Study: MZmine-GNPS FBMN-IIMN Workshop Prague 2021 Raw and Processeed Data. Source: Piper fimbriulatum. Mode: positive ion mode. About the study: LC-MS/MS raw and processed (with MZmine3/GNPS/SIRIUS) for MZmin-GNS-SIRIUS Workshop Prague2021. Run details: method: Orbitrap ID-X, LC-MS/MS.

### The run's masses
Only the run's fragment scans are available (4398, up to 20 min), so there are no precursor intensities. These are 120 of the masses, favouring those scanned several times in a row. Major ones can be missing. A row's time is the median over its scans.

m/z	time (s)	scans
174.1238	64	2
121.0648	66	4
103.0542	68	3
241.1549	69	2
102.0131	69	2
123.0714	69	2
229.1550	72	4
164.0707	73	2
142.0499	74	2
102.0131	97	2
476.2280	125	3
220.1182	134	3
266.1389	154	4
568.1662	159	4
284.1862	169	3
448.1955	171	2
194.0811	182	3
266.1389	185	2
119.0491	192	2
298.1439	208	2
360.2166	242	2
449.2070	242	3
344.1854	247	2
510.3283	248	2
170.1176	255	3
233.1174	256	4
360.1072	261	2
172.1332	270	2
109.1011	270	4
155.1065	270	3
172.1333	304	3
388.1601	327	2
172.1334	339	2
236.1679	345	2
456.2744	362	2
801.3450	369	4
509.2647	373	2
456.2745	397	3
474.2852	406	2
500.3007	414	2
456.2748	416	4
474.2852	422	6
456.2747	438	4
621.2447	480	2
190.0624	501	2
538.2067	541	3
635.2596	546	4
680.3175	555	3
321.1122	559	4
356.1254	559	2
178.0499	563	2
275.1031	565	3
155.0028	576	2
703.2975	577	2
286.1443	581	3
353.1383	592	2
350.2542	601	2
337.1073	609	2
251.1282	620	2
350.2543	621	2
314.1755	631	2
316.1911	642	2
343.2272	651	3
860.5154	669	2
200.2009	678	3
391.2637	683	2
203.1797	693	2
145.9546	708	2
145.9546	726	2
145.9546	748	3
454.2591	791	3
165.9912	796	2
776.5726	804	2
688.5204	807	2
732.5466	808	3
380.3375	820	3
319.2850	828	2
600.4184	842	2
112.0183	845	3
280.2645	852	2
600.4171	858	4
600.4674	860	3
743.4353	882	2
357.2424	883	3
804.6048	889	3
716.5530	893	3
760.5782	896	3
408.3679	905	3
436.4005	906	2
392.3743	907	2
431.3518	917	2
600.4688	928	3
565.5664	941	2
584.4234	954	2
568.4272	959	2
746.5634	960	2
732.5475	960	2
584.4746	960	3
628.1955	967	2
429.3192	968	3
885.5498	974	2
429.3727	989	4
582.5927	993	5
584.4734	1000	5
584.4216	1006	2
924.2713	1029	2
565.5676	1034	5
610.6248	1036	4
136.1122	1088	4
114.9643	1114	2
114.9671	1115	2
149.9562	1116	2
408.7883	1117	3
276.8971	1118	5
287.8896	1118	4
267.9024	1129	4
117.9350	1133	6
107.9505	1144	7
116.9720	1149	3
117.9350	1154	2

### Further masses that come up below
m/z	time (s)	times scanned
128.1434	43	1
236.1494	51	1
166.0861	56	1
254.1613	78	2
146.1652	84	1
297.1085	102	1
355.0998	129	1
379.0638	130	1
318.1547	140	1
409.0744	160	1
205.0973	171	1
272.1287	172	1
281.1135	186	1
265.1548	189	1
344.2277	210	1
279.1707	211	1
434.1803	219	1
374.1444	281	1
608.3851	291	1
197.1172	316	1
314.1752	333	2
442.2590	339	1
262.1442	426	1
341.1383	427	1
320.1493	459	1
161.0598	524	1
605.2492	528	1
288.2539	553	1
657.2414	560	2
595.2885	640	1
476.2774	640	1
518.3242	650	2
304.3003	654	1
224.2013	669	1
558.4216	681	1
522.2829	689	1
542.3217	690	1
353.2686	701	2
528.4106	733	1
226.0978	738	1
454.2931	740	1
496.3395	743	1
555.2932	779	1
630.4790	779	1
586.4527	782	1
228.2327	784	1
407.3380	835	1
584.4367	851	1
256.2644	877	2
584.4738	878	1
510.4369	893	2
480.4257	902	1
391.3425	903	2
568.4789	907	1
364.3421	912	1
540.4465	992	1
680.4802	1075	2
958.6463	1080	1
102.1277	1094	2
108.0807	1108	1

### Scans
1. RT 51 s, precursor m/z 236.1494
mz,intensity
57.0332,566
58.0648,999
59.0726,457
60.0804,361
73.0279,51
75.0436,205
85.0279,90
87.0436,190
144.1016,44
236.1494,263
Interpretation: [M+H]+ of C10H21NO5, probably C[N+](C)(C)C(CCOCC(O)CO)C(=O)[O-]. Likely class: Carboxylic acids and derivatives.
Ranked candidates for C10H21NO5 [M+H]+:
- C[N+](C)(C)C(CCOCC(O)CO)C(=O)[O-] (76%)
- not listed (24%)
Peak formulas, by exact mass:
- 57.0332: C3H5O+
- 58.0648: C3H8N+
- 60.0804: C3H10N+ protonated trimethylamine
- 73.0279: C3H5O2+
- 75.0436: C3H7O2+
- 85.0279: C4H5O2+
- 87.0436: C4H7O2+
- 144.1016: C7H14NO2+ (*CCC(C(=O)[O-])[N+](C)(C)C)
- 236.1494: precursor

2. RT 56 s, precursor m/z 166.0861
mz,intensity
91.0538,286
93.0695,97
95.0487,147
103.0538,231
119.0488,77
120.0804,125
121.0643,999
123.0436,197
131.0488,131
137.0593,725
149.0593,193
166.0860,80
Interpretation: Tentatively Norsalsolinol, Oc1cc2c(cc1O)CNCC2 (C9H11NO2, [M+H]+). Likely class: Tetrahydroisoquinolines.
Ranked candidates for C9H11NO2 [M+H]+:
- Norsalsolinol, Oc1cc2c(cc1O)CNCC2 (61%)
- 5-methyl-2,3-dihydro-1H-isoindole-4,6-diol, Cc1c(O)cc2c(c1O)CNC2 (7%)
- 3-(azetidin-3-yl)benzene-1,2-diol, Oc1cccc(C2CNC2)c1O (7%)
- 1,2,3,4-tetrahydroisoquinoline-7,8-diol, Oc1ccc2c(c1O)CNCC2 (4%)
- not listed (21%)
Peak formulas, by exact mass:
- 91.0538: C7H7+
- 93.0695: C7H9+
- 95.0487: C6H7O+
- 103.0538: C8H7+
- 119.0488: C8H7O+
- 120.0804: C8H10N+
- 121.0643: C8H9O+
- 123.0436: C7H7O2+
- 131.0488: C9H7O+
- 137.0593: C8H9O2+
- 149.0593: C9H9O2+
- 166.0860: precursor

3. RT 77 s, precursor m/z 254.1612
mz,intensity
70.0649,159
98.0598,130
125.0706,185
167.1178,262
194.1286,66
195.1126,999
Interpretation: [M+H]+ of C11H19N5O2; a weak lead is Verpacamide A, NC(N)=NCCCC1NC(=O)C2CCCN2C1=O or something close to it. Likely class: Carboxylic acids and derivatives.
Peak formulas, by exact mass:
- 70.0649: C4H8N+
- 98.0598: C5H8NO+
- 125.0706: C6H9N2O+
- 167.1178: C9H15N2O+
- 194.1286: C10H16N3O+
- 195.1126: C10H15N2O2+

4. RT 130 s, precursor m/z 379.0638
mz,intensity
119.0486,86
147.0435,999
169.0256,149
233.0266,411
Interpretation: Tentatively Coumaroyl + C6H9O8, O=C(C=Cc1ccc(O)cc1)OC(C(=O)O)C(O)C(O)C(O)C(=O)O (C15H16O10, [M+Na]+).
Ranked candidates for C15H16O10 [M+Na]+:
- Coumaroyl + C6H9O8, O=C(C=Cc1ccc(O)cc1)OC(C(=O)O)C(O)C(O)C(O)C(=O)O (67%)
- not listed (33%)
Peak formulas, by exact mass:
- 119.0486: C8H7O+
- 147.0435: C9H7O2+
- 169.0256: C9H6NaO2+
- 233.0266: C6H10NaO8+

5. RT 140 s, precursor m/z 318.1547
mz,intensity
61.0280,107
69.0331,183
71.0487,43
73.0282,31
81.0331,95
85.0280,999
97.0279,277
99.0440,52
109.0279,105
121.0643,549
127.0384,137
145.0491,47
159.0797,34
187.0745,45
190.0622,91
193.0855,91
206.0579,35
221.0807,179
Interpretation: [M+NH4]+ of C14H20O7; a weak lead is Salidroside, OCC1OC(OCCc2ccc(O)cc2)C(O)C(O)C1O or something close to it. Likely class: Organooxygen compounds.
Ranked candidates for C14H20O7 [M+NH4]+:
- Salidroside, OCC1OC(OCCc2ccc(O)cc2)C(O)C(O)C1O (25%)
- OCCc1ccc(OC2OC(CO)C(O)C(O)C2O)cc1 (7%)
- OCC1OC(OCCc2cccc(O)c2)C(O)C(O)C1O (3%)
- not listed (65%)
Peak formulas, by exact mass:
- 61.0280: C2H5O2+
- 69.0331: C4H5O+
- 71.0487: C4H7O+
- 81.0331: C5H5O+
- 85.0280: C4H5O2+
- 97.0279: C5H5O2+
- 99.0440: C5H7O2+
- 109.0279: C6H5O2+
- 121.0643: C8H9O+
- 127.0384: C6H7O3+
- 145.0491: C6H9O4+
- 187.0745: C12H11O2+
- 193.0855: C11H13O3+
- 221.0807: C12H13O4+

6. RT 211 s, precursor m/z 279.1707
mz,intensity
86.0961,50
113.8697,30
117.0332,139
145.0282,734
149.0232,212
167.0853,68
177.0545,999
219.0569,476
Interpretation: [M+H]+ of C15H22N2O3, probably Feruloylcadaverine, COc1cc(C=CC(=O)NCCCCCN)ccc1O. Likely class: Cinnamic acids and derivatives.
Ranked candidates for C15H22N2O3 [M+H]+:
- Feruloylcadaverine, COc1cc(C=CC(=O)NCCCCCN)ccc1O (71%)
- not listed (29%)
Peak formulas, by exact mass:
- 86.0961: C5H12N+ (*CCCCCN)
- 117.0332: C8H5O+
- 145.0282: C9H5O2+
- 149.0232: C8H5O3+
- 167.0853: C13H11+
- 177.0545: C10H9O3+ feruloyl acylium

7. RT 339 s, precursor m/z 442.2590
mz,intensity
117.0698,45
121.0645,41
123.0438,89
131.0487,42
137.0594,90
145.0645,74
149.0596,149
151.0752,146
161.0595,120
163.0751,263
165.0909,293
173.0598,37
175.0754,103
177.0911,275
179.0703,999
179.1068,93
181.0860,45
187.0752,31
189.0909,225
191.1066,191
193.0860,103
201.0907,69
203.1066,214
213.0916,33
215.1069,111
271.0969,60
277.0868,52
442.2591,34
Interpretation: [M+NH4]+ of C26H32O5, probably Licoricidin, COc1c(CC=C(C)C)c(O)cc2c1CC(c1ccc(O)c(CC=C(C)C)c1O)CO2.
Ranked candidates for C26H32O5 [M+NH4]+:
- Licoricidin, COc1c(CC=C(C)C)c(O)cc2c1CC(c1ccc(O)c(CC=C(C)C)c1O)CO2 (80%)
- not listed (20%)
Peak formulas, by exact mass:
- 117.0698: C9H9+
- 121.0645: C8H9O+
- 123.0438: C7H7O2+
- 131.0487: C9H7O+
- 137.0594: C8H9O2+
- 145.0645: C10H9O+
- 149.0596: C9H9O2+
- 151.0752: C9H11O2+
- 161.0595: C10H9O2+
- 163.0751: C10H11O2+
- 165.0909: C10H13O2+
- 175.0754: C11H11O2+
- 177.0911: C11H13O2+ (*c1ccc(O)c(CC=C(C)C)c1O)
- 179.0703: C10H11O3+
- 179.1068: C11H15O2+ (*c1ccc(O)c(CC=C(C)C)c1O)
- 181.0860: C10H13O3+
- 189.0909: C12H13O2+
- 191.1066: C12H15O2+
- 193.0860: C11H13O3+
- 201.0907: C13H13O2+
- 203.1066: C13H15O2+
- 215.1069: C14H15O2+
- 442.2591: precursor

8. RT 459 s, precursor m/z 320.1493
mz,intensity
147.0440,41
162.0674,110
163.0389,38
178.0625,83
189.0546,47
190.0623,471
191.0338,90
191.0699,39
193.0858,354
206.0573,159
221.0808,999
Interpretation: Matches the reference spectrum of Dihydropiplartine. Formula C17H21NO5, ion [M+H]+, structure COc1c(OC)cc(C=CC(=O)N2CCCCC2=O)cc1OC.
Peak formulas, by exact mass:
- 147.0440: C9H7O2+ coumaroyl acylium
- 162.0674: C10H10O2+•
- 163.0389: C9H7O3+ caffeoyl acylium
- 189.0546: C11H9O3+
- 190.0623: C11H10O3+•
- 193.0858: C11H13O3+ (*C=Cc1cc(OC)c(OC)c(OC)c1)
- 206.0573: C11H10O4+•
- 221.0808: C12H13O4+ (*C(=O)C=Cc1cc(OC)c(OC)c(OC)c1)

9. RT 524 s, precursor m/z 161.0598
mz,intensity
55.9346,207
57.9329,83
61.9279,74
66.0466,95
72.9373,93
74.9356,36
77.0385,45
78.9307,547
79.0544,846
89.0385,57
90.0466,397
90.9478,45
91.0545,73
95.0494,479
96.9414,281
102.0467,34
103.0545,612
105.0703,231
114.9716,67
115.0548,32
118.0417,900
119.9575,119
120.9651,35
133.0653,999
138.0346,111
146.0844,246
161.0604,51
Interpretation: Tentatively 4-Methoxycinnamic acid, COc1ccc(C=CC(=O)O)cc1 (C10H10O3, [M+H-H2O]+). Likely class: Cinnamic acids and derivatives.
Ranked candidates for C10H10O3 [M+H-H2O]+:
- 4-Methoxycinnamic acid, COc1ccc(C=CC(=O)O)cc1 (58%)
- 2-Methoxycinnamic acid, COc1ccccc1C=CC(=O)O (10%)
- 3-Methoxycinnamic acid, COc1cccc(C=CC(=O)O)c1 (9%)
- 3-hydroxy-5-methoxy-2,3-dihydroinden-1-one, COc1ccc2c(c1)C(O)CC2=O (4%)
- not listed (19%)
Peak formulas, by exact mass:
- 77.0385: C6H5+
- 79.0544: C6H7+
- 89.0385: C7H5+
- 90.0466: C7H6+•
- 91.0545: C7H7+
- 95.0494: C6H7O+
- 103.0545: C8H7+
- 105.0703: C8H9+
- 118.0417: C8H6O+•
- 133.0653: C9H9O+
- 161.0604: precursor

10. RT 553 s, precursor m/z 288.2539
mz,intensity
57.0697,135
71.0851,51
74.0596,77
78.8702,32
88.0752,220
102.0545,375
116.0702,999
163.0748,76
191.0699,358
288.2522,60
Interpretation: [M+H]+ of C16H33NO3; a weak lead is 2-(dodecylamino)-3-hydroxybutanoic acid, CCCCCCCCCCCCNC(C(=O)O)C(C)O or something close to it.
Peak formulas, by exact mass:
- 57.0697: C4H9+
- 71.0851: C5H11+
- 74.0596: C3H8NO+
- 88.0752: C4H10NO+
- 102.0545: C4H8NO2+
- 116.0702: C5H10NO2+
- 288.2522: precursor

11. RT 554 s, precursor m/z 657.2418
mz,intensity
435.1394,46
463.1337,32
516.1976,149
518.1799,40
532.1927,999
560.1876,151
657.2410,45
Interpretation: [2M+Na]+ of C17H19NO5, probably Piperlongumine, COc1cc(C=CC(=O)N2CCC=CC2=O)cc(OC)c1OC. Likely class: Cinnamic acids and derivatives. This ion alone may not settle the call.
Peak formulas, by exact mass:
- 516.1976: C28H31NNaO7+
- 657.2410: precursor

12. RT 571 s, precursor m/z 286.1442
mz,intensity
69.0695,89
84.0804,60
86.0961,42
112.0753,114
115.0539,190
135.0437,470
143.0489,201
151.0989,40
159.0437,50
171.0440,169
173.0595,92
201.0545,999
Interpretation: Neutral formula C17H19NO3 ([M+H]+); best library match Piperine, SMILES O=C(C=CC=Cc1ccc2c(c1)OCO2)N1CCCCC1. Compound class: Alkaloids and derivatives.
Peak formulas, by exact mass:
- 69.0695: C5H9+
- 84.0804: C5H10N+ tetrahydropyridinium (piperidine type)
- 86.0961: C5H12N+ (*N1CCCCC1)
- 112.0753: C6H10NO+ (*C(=O)N1CCCCC1)
- 115.0539: C9H7+
- 135.0437: C8H7O2+
- 143.0489: C10H7O+
- 159.0437: C10H7O2+
- 171.0440: C11H7O2+
- 173.0595: C11H9O2+ (*C=CC=Cc1ccc2c(c1)OCO2)
- 201.0545: C12H9O3+ (*C(=O)C=CC=Cc1ccc2c(c1)OCO2)

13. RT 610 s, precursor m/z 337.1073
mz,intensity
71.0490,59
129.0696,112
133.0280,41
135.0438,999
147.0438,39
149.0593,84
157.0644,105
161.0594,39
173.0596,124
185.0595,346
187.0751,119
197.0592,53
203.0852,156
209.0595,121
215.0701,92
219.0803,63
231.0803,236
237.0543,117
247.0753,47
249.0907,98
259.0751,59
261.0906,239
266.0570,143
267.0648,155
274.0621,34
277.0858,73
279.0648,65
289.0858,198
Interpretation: Putatively Sesamin (C20H18O6, [M+H-H2O]+): c1cc2c(cc1C1OCC3C(c4ccc5c(c4)OCO5)OCC13)OCO2. Class: Lignans, neolignans and related compounds / Furanoid lignans.
Peak formulas, by exact mass:
- 71.0490: C4H7O+
- 129.0696: C10H9+
- 135.0438: C8H7O2+
- 147.0438: C9H7O2+
- 149.0593: C9H9O2+
- 157.0644: C11H9O+
- 173.0596: C11H9O2+
- 185.0595: C12H9O2+
- 187.0751: C12H11O2+
- 197.0592: C13H9O2+
- 203.0852: C16H11+
- 209.0595: C14H9O2+
- 215.0701: C13H11O3+
- 219.0803: C16H11O+
- 231.0803: C17H11O+
- 237.0543: C15H9O3+
- 247.0753: C17H11O2+
- 249.0907: C17H13O2+
- 259.0751: C18H11O2+
- 261.0906: C18H13O2+
- 266.0570: C16H10O4+•
- 267.0648: C16H11O4+
- 277.0858: C18H13O3+
- 279.0648: C17H11O4+
- 289.0858: C19H13O3+

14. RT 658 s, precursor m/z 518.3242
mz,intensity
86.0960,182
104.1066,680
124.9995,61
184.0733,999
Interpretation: LPC 18:3, C26H48NO7P, [M+H]+; lysophosphatidylcholine by its class-specific fragments. Double-bond position and branching are not determined.
Peak formulas, by exact mass:
- 86.0960: C5H12N+
- 104.1066: C5H14NO+
- 124.9995: C2H6O4P+
- 184.0733: C5H15NO4P+

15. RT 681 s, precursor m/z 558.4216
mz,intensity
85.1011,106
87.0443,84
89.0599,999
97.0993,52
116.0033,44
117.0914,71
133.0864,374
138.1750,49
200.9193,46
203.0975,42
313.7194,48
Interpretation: Tentatively CCCCCCCCCOCCOCCOCCOCCOCCOCCOCCOCCOCCO (C27H56O10, [M+NH4]+). Likely class: Organooxygen compounds. A better scan would help confirm this.
Ranked candidates for C27H56O10 [M+NH4]+:
- CCCCCCCCCOCCOCCOCCOCCOCCOCCOCCOCCOCCO (50%)
- not listed (50%)
Peak formulas, by exact mass:
- 85.1011: C6H13+
- 87.0443: C4H7O2+
- 89.0599: C4H9O2+
- 117.0914: C6H13O2+
- 133.0864: C6H13O3+

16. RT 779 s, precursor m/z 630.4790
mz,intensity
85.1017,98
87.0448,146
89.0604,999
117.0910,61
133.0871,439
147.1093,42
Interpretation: [M+NH4]+ of C31H64O11; a weak lead is CCCCCCCCCCCOCCOCCOCCOCCOCCOCCOCCOCCOCCOCCO or something close to it. Likely class: Organooxygen compounds. A better scan would help confirm this.
Peak formulas, by exact mass:
- 85.1017: C6H13+
- 89.0604: C4H9O2+
- 117.0910: C6H13O2+

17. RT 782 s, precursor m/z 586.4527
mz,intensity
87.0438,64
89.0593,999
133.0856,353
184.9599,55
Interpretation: [M+NH4]+ of C29H60O10; a weak lead is CCCCCCCCCCCOCCOCCOCCOCCOCCOCCOCCOCCOCCO or something close to it.
Peak formulas, by exact mass:
- 87.0438: C4H7O2+
- 89.0593: C4H9O2+
- 133.0856: C6H13O3+

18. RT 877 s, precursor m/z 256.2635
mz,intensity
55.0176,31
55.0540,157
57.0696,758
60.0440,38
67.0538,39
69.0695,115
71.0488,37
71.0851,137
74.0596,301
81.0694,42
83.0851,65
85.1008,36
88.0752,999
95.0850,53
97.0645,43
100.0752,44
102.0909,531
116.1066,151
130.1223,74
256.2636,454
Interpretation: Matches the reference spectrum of Palmitamide. Formula C16H33NO, ion [M+H]+, structure CCCCCCCCCCCCCCCC(N)=O. Chain isomers are possible. Compound class: Lipids and lipid-like molecules > Fatty Acyls.
Peak formulas, by exact mass:
- 55.0540: C4H7+
- 57.0696: C4H9+
- 67.0538: C5H7+
- 69.0695: C5H9+
- 71.0488: C4H7O+
- 71.0851: C5H11+
- 74.0596: C3H8NO+
- 81.0694: C6H9+
- 83.0851: C6H11+
- 85.1008: C6H13+
- 88.0752: C4H10NO+
- 95.0850: C7H11+
- 97.0645: C6H9O+
- 100.0752: C5H10NO+
- 102.0909: C5H12NO+
- 116.1066: C6H14NO+
- 130.1223: C7H16NO+
- 256.2636: precursor

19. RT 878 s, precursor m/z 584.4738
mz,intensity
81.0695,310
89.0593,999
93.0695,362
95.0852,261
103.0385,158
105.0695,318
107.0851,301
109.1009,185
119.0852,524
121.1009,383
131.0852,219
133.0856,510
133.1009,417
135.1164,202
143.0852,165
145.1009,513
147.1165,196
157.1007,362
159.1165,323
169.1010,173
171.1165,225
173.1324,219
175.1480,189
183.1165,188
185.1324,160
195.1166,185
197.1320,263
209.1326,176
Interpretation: [M+NH4]+ of C30H62O9; a weak lead is CCCCCCCCCCCCCCOCCOCCOCCOCCOCCOCCOCCOCCO or something close to it. Likely class: Organooxygen compounds. A better scan would help confirm this.
Peak formulas, by exact mass:
- 81.0695: C6H9+
- 89.0593: C4H9O2+
- 93.0695: C7H9+
- 95.0852: C7H11+
- 103.0385: C4H7O3+
- 105.0695: C8H9+
- 107.0851: C8H11+
- 109.1009: C8H13+
- 119.0852: C9H11+
- 121.1009: C9H13+
- 131.0852: C10H11+
- 133.0856: C6H13O3+
- 133.1009: C10H13+
- 135.1164: C10H15+
- 143.0852: C11H11+
- 145.1009: C11H13+
- 147.1165: C11H15+
- 157.1007: C12H13+
- 159.1165: C12H15+
- 169.1010: C13H13+
- 171.1165: C13H15+
- 173.1324: C13H17+
- 175.1480: C13H19+
- 183.1165: C14H15+
- 185.1324: C14H17+
- 195.1166: C15H15+
- 197.1320: C15H17+
- 209.1326: C16H17+

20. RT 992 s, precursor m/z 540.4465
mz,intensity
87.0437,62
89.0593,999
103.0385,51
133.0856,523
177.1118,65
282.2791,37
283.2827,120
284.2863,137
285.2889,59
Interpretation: [M+NH4]+ of C28H58O8; a weak lead is CCCCCCCCCCCCCCOCCOCCOCCOCCOCCOCCOCCO or something close to it. Likely class: Organooxygen compounds.
Peak formulas, by exact mass:
- 87.0437: C4H7O2+
- 103.0385: C4H7O3+

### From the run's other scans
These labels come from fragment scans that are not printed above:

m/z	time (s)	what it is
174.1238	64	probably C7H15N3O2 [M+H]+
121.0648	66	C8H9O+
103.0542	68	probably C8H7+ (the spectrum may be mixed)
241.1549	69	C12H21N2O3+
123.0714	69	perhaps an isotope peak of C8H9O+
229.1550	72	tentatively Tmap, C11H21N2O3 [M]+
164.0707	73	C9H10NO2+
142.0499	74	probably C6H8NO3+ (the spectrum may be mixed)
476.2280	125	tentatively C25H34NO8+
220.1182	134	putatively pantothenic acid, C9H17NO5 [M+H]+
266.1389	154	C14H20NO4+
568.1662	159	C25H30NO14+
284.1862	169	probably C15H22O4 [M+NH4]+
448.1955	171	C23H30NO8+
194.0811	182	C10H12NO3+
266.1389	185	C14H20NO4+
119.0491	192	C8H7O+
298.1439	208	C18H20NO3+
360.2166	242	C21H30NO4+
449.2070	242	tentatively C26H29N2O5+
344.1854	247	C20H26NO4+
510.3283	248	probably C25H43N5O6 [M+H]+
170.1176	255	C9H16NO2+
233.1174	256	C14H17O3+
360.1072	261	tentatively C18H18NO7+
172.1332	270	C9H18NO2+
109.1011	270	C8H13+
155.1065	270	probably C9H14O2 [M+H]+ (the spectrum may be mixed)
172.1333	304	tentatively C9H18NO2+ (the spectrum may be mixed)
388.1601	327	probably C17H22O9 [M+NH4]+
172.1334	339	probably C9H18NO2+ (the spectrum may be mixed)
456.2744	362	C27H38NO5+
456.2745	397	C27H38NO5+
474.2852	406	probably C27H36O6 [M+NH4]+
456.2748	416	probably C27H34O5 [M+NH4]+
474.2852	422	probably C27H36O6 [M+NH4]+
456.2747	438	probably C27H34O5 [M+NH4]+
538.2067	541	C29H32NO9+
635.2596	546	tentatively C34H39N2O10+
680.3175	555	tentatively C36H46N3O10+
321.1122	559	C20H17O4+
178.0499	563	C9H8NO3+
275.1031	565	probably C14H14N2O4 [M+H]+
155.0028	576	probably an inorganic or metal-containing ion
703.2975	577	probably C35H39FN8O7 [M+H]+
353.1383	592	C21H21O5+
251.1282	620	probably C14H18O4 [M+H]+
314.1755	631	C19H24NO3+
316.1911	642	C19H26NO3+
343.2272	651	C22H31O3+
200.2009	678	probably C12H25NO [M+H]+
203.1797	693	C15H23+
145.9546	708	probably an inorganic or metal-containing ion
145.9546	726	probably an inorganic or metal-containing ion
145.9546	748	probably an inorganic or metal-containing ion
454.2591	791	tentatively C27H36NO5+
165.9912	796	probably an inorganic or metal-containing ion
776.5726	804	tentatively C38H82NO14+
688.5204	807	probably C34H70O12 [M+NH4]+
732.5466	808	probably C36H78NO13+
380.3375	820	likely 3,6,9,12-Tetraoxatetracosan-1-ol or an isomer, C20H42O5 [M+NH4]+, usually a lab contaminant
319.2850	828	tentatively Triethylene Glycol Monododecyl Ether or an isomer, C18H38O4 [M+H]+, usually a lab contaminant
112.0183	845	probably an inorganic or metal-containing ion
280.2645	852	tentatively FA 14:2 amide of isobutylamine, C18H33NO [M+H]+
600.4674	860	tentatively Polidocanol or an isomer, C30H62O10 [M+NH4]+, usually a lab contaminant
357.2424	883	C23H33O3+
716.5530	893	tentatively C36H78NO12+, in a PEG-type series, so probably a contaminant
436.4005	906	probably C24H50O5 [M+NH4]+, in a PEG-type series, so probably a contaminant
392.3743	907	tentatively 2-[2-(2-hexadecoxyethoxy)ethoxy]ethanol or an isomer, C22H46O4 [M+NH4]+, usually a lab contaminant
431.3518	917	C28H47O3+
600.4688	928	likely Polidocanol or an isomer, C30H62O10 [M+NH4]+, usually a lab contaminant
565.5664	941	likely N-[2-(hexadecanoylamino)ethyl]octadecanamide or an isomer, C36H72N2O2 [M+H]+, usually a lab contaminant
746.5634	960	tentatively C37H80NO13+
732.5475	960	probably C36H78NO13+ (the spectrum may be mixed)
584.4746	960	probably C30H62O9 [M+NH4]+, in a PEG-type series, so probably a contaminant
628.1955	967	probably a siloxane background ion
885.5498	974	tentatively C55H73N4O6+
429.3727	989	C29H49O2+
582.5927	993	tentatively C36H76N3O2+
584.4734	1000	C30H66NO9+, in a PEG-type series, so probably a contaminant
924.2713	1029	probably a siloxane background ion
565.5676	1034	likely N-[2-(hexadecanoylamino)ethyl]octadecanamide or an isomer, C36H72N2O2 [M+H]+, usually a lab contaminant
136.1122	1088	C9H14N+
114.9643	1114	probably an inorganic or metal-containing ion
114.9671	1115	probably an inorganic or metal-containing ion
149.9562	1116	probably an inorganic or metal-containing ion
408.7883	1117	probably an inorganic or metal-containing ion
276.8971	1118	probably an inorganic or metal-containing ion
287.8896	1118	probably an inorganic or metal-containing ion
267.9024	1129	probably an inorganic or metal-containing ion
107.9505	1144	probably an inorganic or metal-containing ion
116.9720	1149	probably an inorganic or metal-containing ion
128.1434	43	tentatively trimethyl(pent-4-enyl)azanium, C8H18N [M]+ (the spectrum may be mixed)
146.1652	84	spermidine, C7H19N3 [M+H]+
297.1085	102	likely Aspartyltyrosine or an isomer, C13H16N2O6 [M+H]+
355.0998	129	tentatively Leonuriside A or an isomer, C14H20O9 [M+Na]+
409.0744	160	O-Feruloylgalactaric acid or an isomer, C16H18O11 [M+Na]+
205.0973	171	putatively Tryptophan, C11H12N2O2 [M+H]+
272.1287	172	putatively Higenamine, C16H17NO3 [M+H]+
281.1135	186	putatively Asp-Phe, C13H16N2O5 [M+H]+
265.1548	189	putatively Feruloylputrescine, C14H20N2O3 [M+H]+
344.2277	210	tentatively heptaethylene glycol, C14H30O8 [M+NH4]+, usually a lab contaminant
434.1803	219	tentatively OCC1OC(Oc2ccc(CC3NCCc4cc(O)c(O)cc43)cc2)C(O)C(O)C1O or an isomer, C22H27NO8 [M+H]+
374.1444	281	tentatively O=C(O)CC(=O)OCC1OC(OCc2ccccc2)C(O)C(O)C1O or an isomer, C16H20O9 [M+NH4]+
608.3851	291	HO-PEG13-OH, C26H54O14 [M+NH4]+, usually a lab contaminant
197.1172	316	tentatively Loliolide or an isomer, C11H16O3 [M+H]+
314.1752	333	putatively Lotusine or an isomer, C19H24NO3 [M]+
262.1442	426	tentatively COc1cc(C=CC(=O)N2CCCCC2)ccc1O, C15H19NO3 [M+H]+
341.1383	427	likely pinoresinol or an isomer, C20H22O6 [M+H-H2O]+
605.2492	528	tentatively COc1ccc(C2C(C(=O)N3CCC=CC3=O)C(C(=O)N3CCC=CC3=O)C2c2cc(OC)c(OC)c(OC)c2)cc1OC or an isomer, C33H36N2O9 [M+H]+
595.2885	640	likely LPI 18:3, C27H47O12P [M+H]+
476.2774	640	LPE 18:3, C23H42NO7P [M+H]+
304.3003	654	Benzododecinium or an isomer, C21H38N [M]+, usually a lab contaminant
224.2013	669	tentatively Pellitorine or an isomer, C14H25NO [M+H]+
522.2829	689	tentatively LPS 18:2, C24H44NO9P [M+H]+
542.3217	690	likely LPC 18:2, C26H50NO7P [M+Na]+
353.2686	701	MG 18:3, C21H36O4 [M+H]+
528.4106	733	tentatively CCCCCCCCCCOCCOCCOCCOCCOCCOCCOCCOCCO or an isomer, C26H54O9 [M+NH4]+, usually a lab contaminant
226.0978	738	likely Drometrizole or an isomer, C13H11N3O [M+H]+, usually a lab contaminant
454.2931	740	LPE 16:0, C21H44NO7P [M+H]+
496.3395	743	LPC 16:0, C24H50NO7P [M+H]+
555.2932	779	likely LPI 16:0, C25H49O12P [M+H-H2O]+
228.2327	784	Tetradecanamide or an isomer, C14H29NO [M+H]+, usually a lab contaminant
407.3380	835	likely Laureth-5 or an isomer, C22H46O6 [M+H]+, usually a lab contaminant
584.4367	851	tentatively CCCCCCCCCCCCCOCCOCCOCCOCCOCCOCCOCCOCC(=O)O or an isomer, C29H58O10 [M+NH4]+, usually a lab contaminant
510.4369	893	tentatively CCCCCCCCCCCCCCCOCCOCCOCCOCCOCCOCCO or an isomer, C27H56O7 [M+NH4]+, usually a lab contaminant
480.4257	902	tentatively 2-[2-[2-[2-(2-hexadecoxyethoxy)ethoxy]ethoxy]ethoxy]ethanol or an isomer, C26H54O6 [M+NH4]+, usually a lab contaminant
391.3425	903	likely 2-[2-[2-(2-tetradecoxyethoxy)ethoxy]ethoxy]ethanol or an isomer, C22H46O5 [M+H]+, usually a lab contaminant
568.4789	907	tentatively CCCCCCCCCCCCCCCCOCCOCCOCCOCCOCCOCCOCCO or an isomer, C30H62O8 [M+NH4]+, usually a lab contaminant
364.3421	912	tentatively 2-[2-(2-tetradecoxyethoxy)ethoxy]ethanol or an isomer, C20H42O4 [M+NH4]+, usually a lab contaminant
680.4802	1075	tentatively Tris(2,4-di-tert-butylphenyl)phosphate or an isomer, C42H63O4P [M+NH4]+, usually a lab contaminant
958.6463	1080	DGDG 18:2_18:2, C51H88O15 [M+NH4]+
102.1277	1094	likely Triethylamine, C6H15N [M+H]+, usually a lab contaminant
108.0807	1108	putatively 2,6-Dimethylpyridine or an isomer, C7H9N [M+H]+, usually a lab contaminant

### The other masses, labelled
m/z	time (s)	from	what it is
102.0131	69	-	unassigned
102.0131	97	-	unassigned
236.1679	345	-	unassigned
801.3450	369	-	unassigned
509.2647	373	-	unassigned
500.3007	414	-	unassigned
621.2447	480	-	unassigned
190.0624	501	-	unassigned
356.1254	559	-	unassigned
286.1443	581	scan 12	putatively Piperine, C17H19NO3 [M+H]+
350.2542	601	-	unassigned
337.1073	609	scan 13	putatively Sesamin, C20H18O6 [M+H-H2O]+
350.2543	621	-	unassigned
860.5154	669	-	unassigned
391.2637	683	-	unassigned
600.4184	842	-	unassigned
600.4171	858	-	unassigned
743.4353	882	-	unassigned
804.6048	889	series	likely a PEG-type polymer or detergent, one of a series 44.026 Da apart in neutral mass
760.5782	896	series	likely a PEG-type polymer or detergent, one of a series 44.026 Da apart in neutral mass
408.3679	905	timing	probably [M+NH4]+ of the molecule that gives 391.3425 (C22H46O5), usually a lab contaminant
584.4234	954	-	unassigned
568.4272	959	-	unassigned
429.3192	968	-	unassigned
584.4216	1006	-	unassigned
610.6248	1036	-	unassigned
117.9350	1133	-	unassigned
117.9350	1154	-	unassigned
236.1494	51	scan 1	likely C[N+](C)(C)C(CCOCC(O)CO)C(=O)[O-], C10H21NO5 [M+H]+
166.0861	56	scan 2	tentatively Norsalsolinol, C9H11NO2 [M+H]+
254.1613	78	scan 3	tentatively Verpacamide A or an isomer, C11H19N5O2 [M+H]+
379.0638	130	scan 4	tentatively Coumaroyl + C6H9O8, C15H16O10 [M+Na]+
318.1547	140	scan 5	tentatively Salidroside or an isomer, C14H20O7 [M+NH4]+
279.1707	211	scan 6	likely Feruloylcadaverine, C15H22N2O3 [M+H]+
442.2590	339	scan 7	likely Licoricidin, C26H32O5 [M+NH4]+
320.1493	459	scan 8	putatively Dihydropiplartine, C17H21NO5 [M+H]+
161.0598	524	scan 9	tentatively 4-Methoxycinnamic acid, C10H10O3 [M+H-H2O]+
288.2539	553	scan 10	tentatively 2-(dodecylamino)-3-hydroxybutanoic acid or an isomer, C16H33NO3 [M+H]+
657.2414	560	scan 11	likely Piperlongumine, C17H19NO5 [2M+Na]+
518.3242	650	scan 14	LPC 18:3, C26H48NO7P [M+H]+
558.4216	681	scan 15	tentatively CCCCCCCCCOCCOCCOCCOCCOCCOCCOCCOCCOCCO, C27H56O10 [M+NH4]+, usually a lab contaminant
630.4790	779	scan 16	tentatively CCCCCCCCCCCOCCOCCOCCOCCOCCOCCOCCOCCOCCOCCO or an isomer, C31H64O11 [M+NH4]+, usually a lab contaminant
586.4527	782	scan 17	tentatively CCCCCCCCCCCOCCOCCOCCOCCOCCOCCOCCOCCOCCO or an isomer, C29H60O10 [M+NH4]+, usually a lab contaminant
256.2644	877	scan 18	putatively Palmitamide or an isomer, C16H33NO [M+H]+, usually a lab contaminant
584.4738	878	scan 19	tentatively CCCCCCCCCCCCCCOCCOCCOCCOCCOCCOCCOCCOCCO or an isomer, C30H62O9 [M+NH4]+, usually a lab contaminant
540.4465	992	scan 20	tentatively CCCCCCCCCCCCCCOCCOCCOCCOCCOCCOCCOCCO or an isomer, C28H58O8 [M+NH4]+, usually a lab contaminant

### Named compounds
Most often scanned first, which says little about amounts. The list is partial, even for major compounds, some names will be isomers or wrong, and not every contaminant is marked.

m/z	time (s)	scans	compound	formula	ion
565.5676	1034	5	likely N-[2-(hexadecanoylamino)ethyl]octadecanamide or an isomer, usually a lab contaminant	C36H72N2O2	[M+H]+
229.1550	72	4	tentatively Tmap	C11H21N2O3	[M]+
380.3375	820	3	likely 3,6,9,12-Tetraoxatetracosan-1-ol or an isomer, usually a lab contaminant	C20H42O5	[M+NH4]+
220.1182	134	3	putatively pantothenic acid	C9H17NO5	[M+H]+
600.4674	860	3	tentatively Polidocanol or an isomer, usually a lab contaminant	C30H62O10	[M+NH4]+
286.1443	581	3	putatively Piperine	C17H19NO3	[M+H]+
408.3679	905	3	likely 2-[2-[2-(2-tetradecoxyethoxy)ethoxy]ethoxy]ethanol or an isomer, usually a lab contaminant	C22H46O5	probably [M+NH4]+
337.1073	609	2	putatively Sesamin	C20H18O6	[M+H-H2O]+
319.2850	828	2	tentatively Triethylene Glycol Monododecyl Ether or an isomer, usually a lab contaminant	C18H38O4	[M+H]+
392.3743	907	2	tentatively 2-[2-(2-hexadecoxyethoxy)ethoxy]ethanol or an isomer, usually a lab contaminant	C22H46O4	[M+NH4]+
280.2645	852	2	tentatively FA 14:2 amide of isobutylamine	C18H33NO	[M+H]+
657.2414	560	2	likely Piperlongumine	C17H19NO5	[2M+Na]+
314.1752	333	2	putatively Lotusine or an isomer	C19H24NO3	[M]+
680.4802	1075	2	tentatively Tris(2,4-di-tert-butylphenyl)phosphate or an isomer, usually a lab contaminant	C42H63O4P	[M+NH4]+
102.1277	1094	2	likely Triethylamine, usually a lab contaminant	C6H15N	[M+H]+
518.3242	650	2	LPC 18:3	C26H48NO7P	[M+H]+
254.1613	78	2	tentatively Verpacamide A or an isomer	C11H19N5O2	[M+H]+
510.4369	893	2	tentatively CCCCCCCCCCCCCCCOCCOCCOCCOCCOCCOCCO or an isomer, usually a lab contaminant	C27H56O7	[M+NH4]+
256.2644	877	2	putatively Palmitamide or an isomer, usually a lab contaminant	C16H33NO	[M+H]+
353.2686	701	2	MG 18:3	C21H36O4	[M+H]+
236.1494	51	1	likely C[N+](C)(C)C(CCOCC(O)CO)C(=O)[O-]	C10H21NO5	[M+H]+
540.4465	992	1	tentatively CCCCCCCCCCCCCCOCCOCCOCCOCCOCCOCCOCCO or an isomer, usually a lab contaminant	C28H58O8	[M+NH4]+
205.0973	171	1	putatively Tryptophan	C11H12N2O2	[M+H]+
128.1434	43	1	tentatively trimethyl(pent-4-enyl)azanium (the spectrum may be mixed)	C8H18N	[M]+
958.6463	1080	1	DGDG 18:2_18:2	C51H88O15	[M+NH4]+
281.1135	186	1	putatively Asp-Phe	C13H16N2O5	[M+H]+
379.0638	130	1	tentatively Coumaroyl + C6H9O8	C15H16O10	[M+Na]+
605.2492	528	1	tentatively COc1ccc(C2C(C(=O)N3CCC=CC3=O)C(C(=O)N3CCC=CC3=O)C2c2cc(OC)c(OC)c(OC)c2)cc1OC or an isomer	C33H36N2O9	[M+H]+
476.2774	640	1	LPE 18:3	C23H42NO7P	[M+H]+
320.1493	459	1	putatively Dihydropiplartine	C17H21NO5	[M+H]+
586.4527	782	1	tentatively CCCCCCCCCCCOCCOCCOCCOCCOCCOCCOCCOCCOCCO or an isomer, usually a lab contaminant	C29H60O10	[M+NH4]+
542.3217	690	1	likely LPC 18:2	C26H50NO7P	[M+Na]+
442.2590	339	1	likely Licoricidin	C26H32O5	[M+NH4]+
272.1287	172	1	putatively Higenamine	C16H17NO3	[M+H]+
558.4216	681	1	tentatively CCCCCCCCCOCCOCCOCCOCCOCCOCCOCCOCCOCCO, usually a lab contaminant	C27H56O10	[M+NH4]+
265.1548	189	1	putatively Feruloylputrescine	C14H20N2O3	[M+H]+
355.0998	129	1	tentatively Leonuriside A or an isomer	C14H20O9	[M+Na]+
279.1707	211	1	likely Feruloylcadaverine	C15H22N2O3	[M+H]+
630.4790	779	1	tentatively CCCCCCCCCCCOCCOCCOCCOCCOCCOCCOCCOCCOCCOCCO or an isomer, usually a lab contaminant	C31H64O11	[M+NH4]+
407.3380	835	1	likely Laureth-5 or an isomer, usually a lab contaminant	C22H46O6	[M+H]+
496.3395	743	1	LPC 16:0	C24H50NO7P	[M+H]+
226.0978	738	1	likely Drometrizole or an isomer, usually a lab contaminant	C13H11N3O	[M+H]+
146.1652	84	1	spermidine	C7H19N3	[M+H]+
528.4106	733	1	tentatively CCCCCCCCCCOCCOCCOCCOCCOCCOCCOCCOCCO or an isomer, usually a lab contaminant	C26H54O9	[M+NH4]+
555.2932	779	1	likely LPI 16:0	C25H49O12P	[M+H-H2O]+
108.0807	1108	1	putatively 2,6-Dimethylpyridine or an isomer, usually a lab contaminant	C7H9N	[M+H]+
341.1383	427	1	likely pinoresinol or an isomer	C20H22O6	[M+H-H2O]+
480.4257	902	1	tentatively 2-[2-[2-[2-(2-hexadecoxyethoxy)ethoxy]ethoxy]ethoxy]ethanol or an isomer, usually a lab contaminant	C26H54O6	[M+NH4]+
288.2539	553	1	tentatively 2-(dodecylamino)-3-hydroxybutanoic acid or an isomer	C16H33NO3	[M+H]+
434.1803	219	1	tentatively OCC1OC(Oc2ccc(CC3NCCc4cc(O)c(O)cc43)cc2)C(O)C(O)C1O or an isomer	C22H27NO8	[M+H]+
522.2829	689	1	tentatively LPS 18:2	C24H44NO9P	[M+H]+
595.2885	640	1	likely LPI 18:3	C27H47O12P	[M+H]+
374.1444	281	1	tentatively O=C(O)CC(=O)OCC1OC(OCc2ccccc2)C(O)C(O)C1O or an isomer	C16H20O9	[M+NH4]+
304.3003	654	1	Benzododecinium or an isomer, usually a lab contaminant	C21H38N	[M]+
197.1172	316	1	tentatively Loliolide or an isomer	C11H16O3	[M+H]+
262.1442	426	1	tentatively COc1cc(C=CC(=O)N2CCCCC2)ccc1O	C15H19NO3	[M+H]+
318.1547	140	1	tentatively Salidroside or an isomer	C14H20O7	[M+NH4]+
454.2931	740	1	LPE 16:0	C21H44NO7P	[M+H]+
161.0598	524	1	tentatively 4-Methoxycinnamic acid	C10H10O3	[M+H-H2O]+
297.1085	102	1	likely Aspartyltyrosine or an isomer	C13H16N2O6	[M+H]+
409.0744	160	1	O-Feruloylgalactaric acid or an isomer	C16H18O11	[M+Na]+
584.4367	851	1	tentatively CCCCCCCCCCCCCOCCOCCOCCOCCOCCOCCOCCOCC(=O)O or an isomer, usually a lab contaminant	C29H58O10	[M+NH4]+
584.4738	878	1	tentatively CCCCCCCCCCCCCCOCCOCCOCCOCCOCCOCCOCCOCCO or an isomer, usually a lab contaminant	C30H62O9	[M+NH4]+
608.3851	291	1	HO-PEG13-OH, usually a lab contaminant	C26H54O14	[M+NH4]+
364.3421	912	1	tentatively 2-[2-(2-tetradecoxyethoxy)ethoxy]ethanol or an isomer, usually a lab contaminant	C20H42O4	[M+NH4]+
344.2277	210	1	tentatively heptaethylene glycol, usually a lab contaminant	C14H30O8	[M+NH4]+
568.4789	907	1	tentatively CCCCCCCCCCCCCCCCOCCOCCOCCOCCOCCOCCOCCO or an isomer, usually a lab contaminant	C30H62O8	[M+NH4]+
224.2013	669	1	tentatively Pellitorine or an isomer	C14H25NO	[M+H]+
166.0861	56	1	tentatively Norsalsolinol	C9H11NO2	[M+H]+
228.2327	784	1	Tetradecanamide or an isomer, usually a lab contaminant	C14H29NO	[M+H]+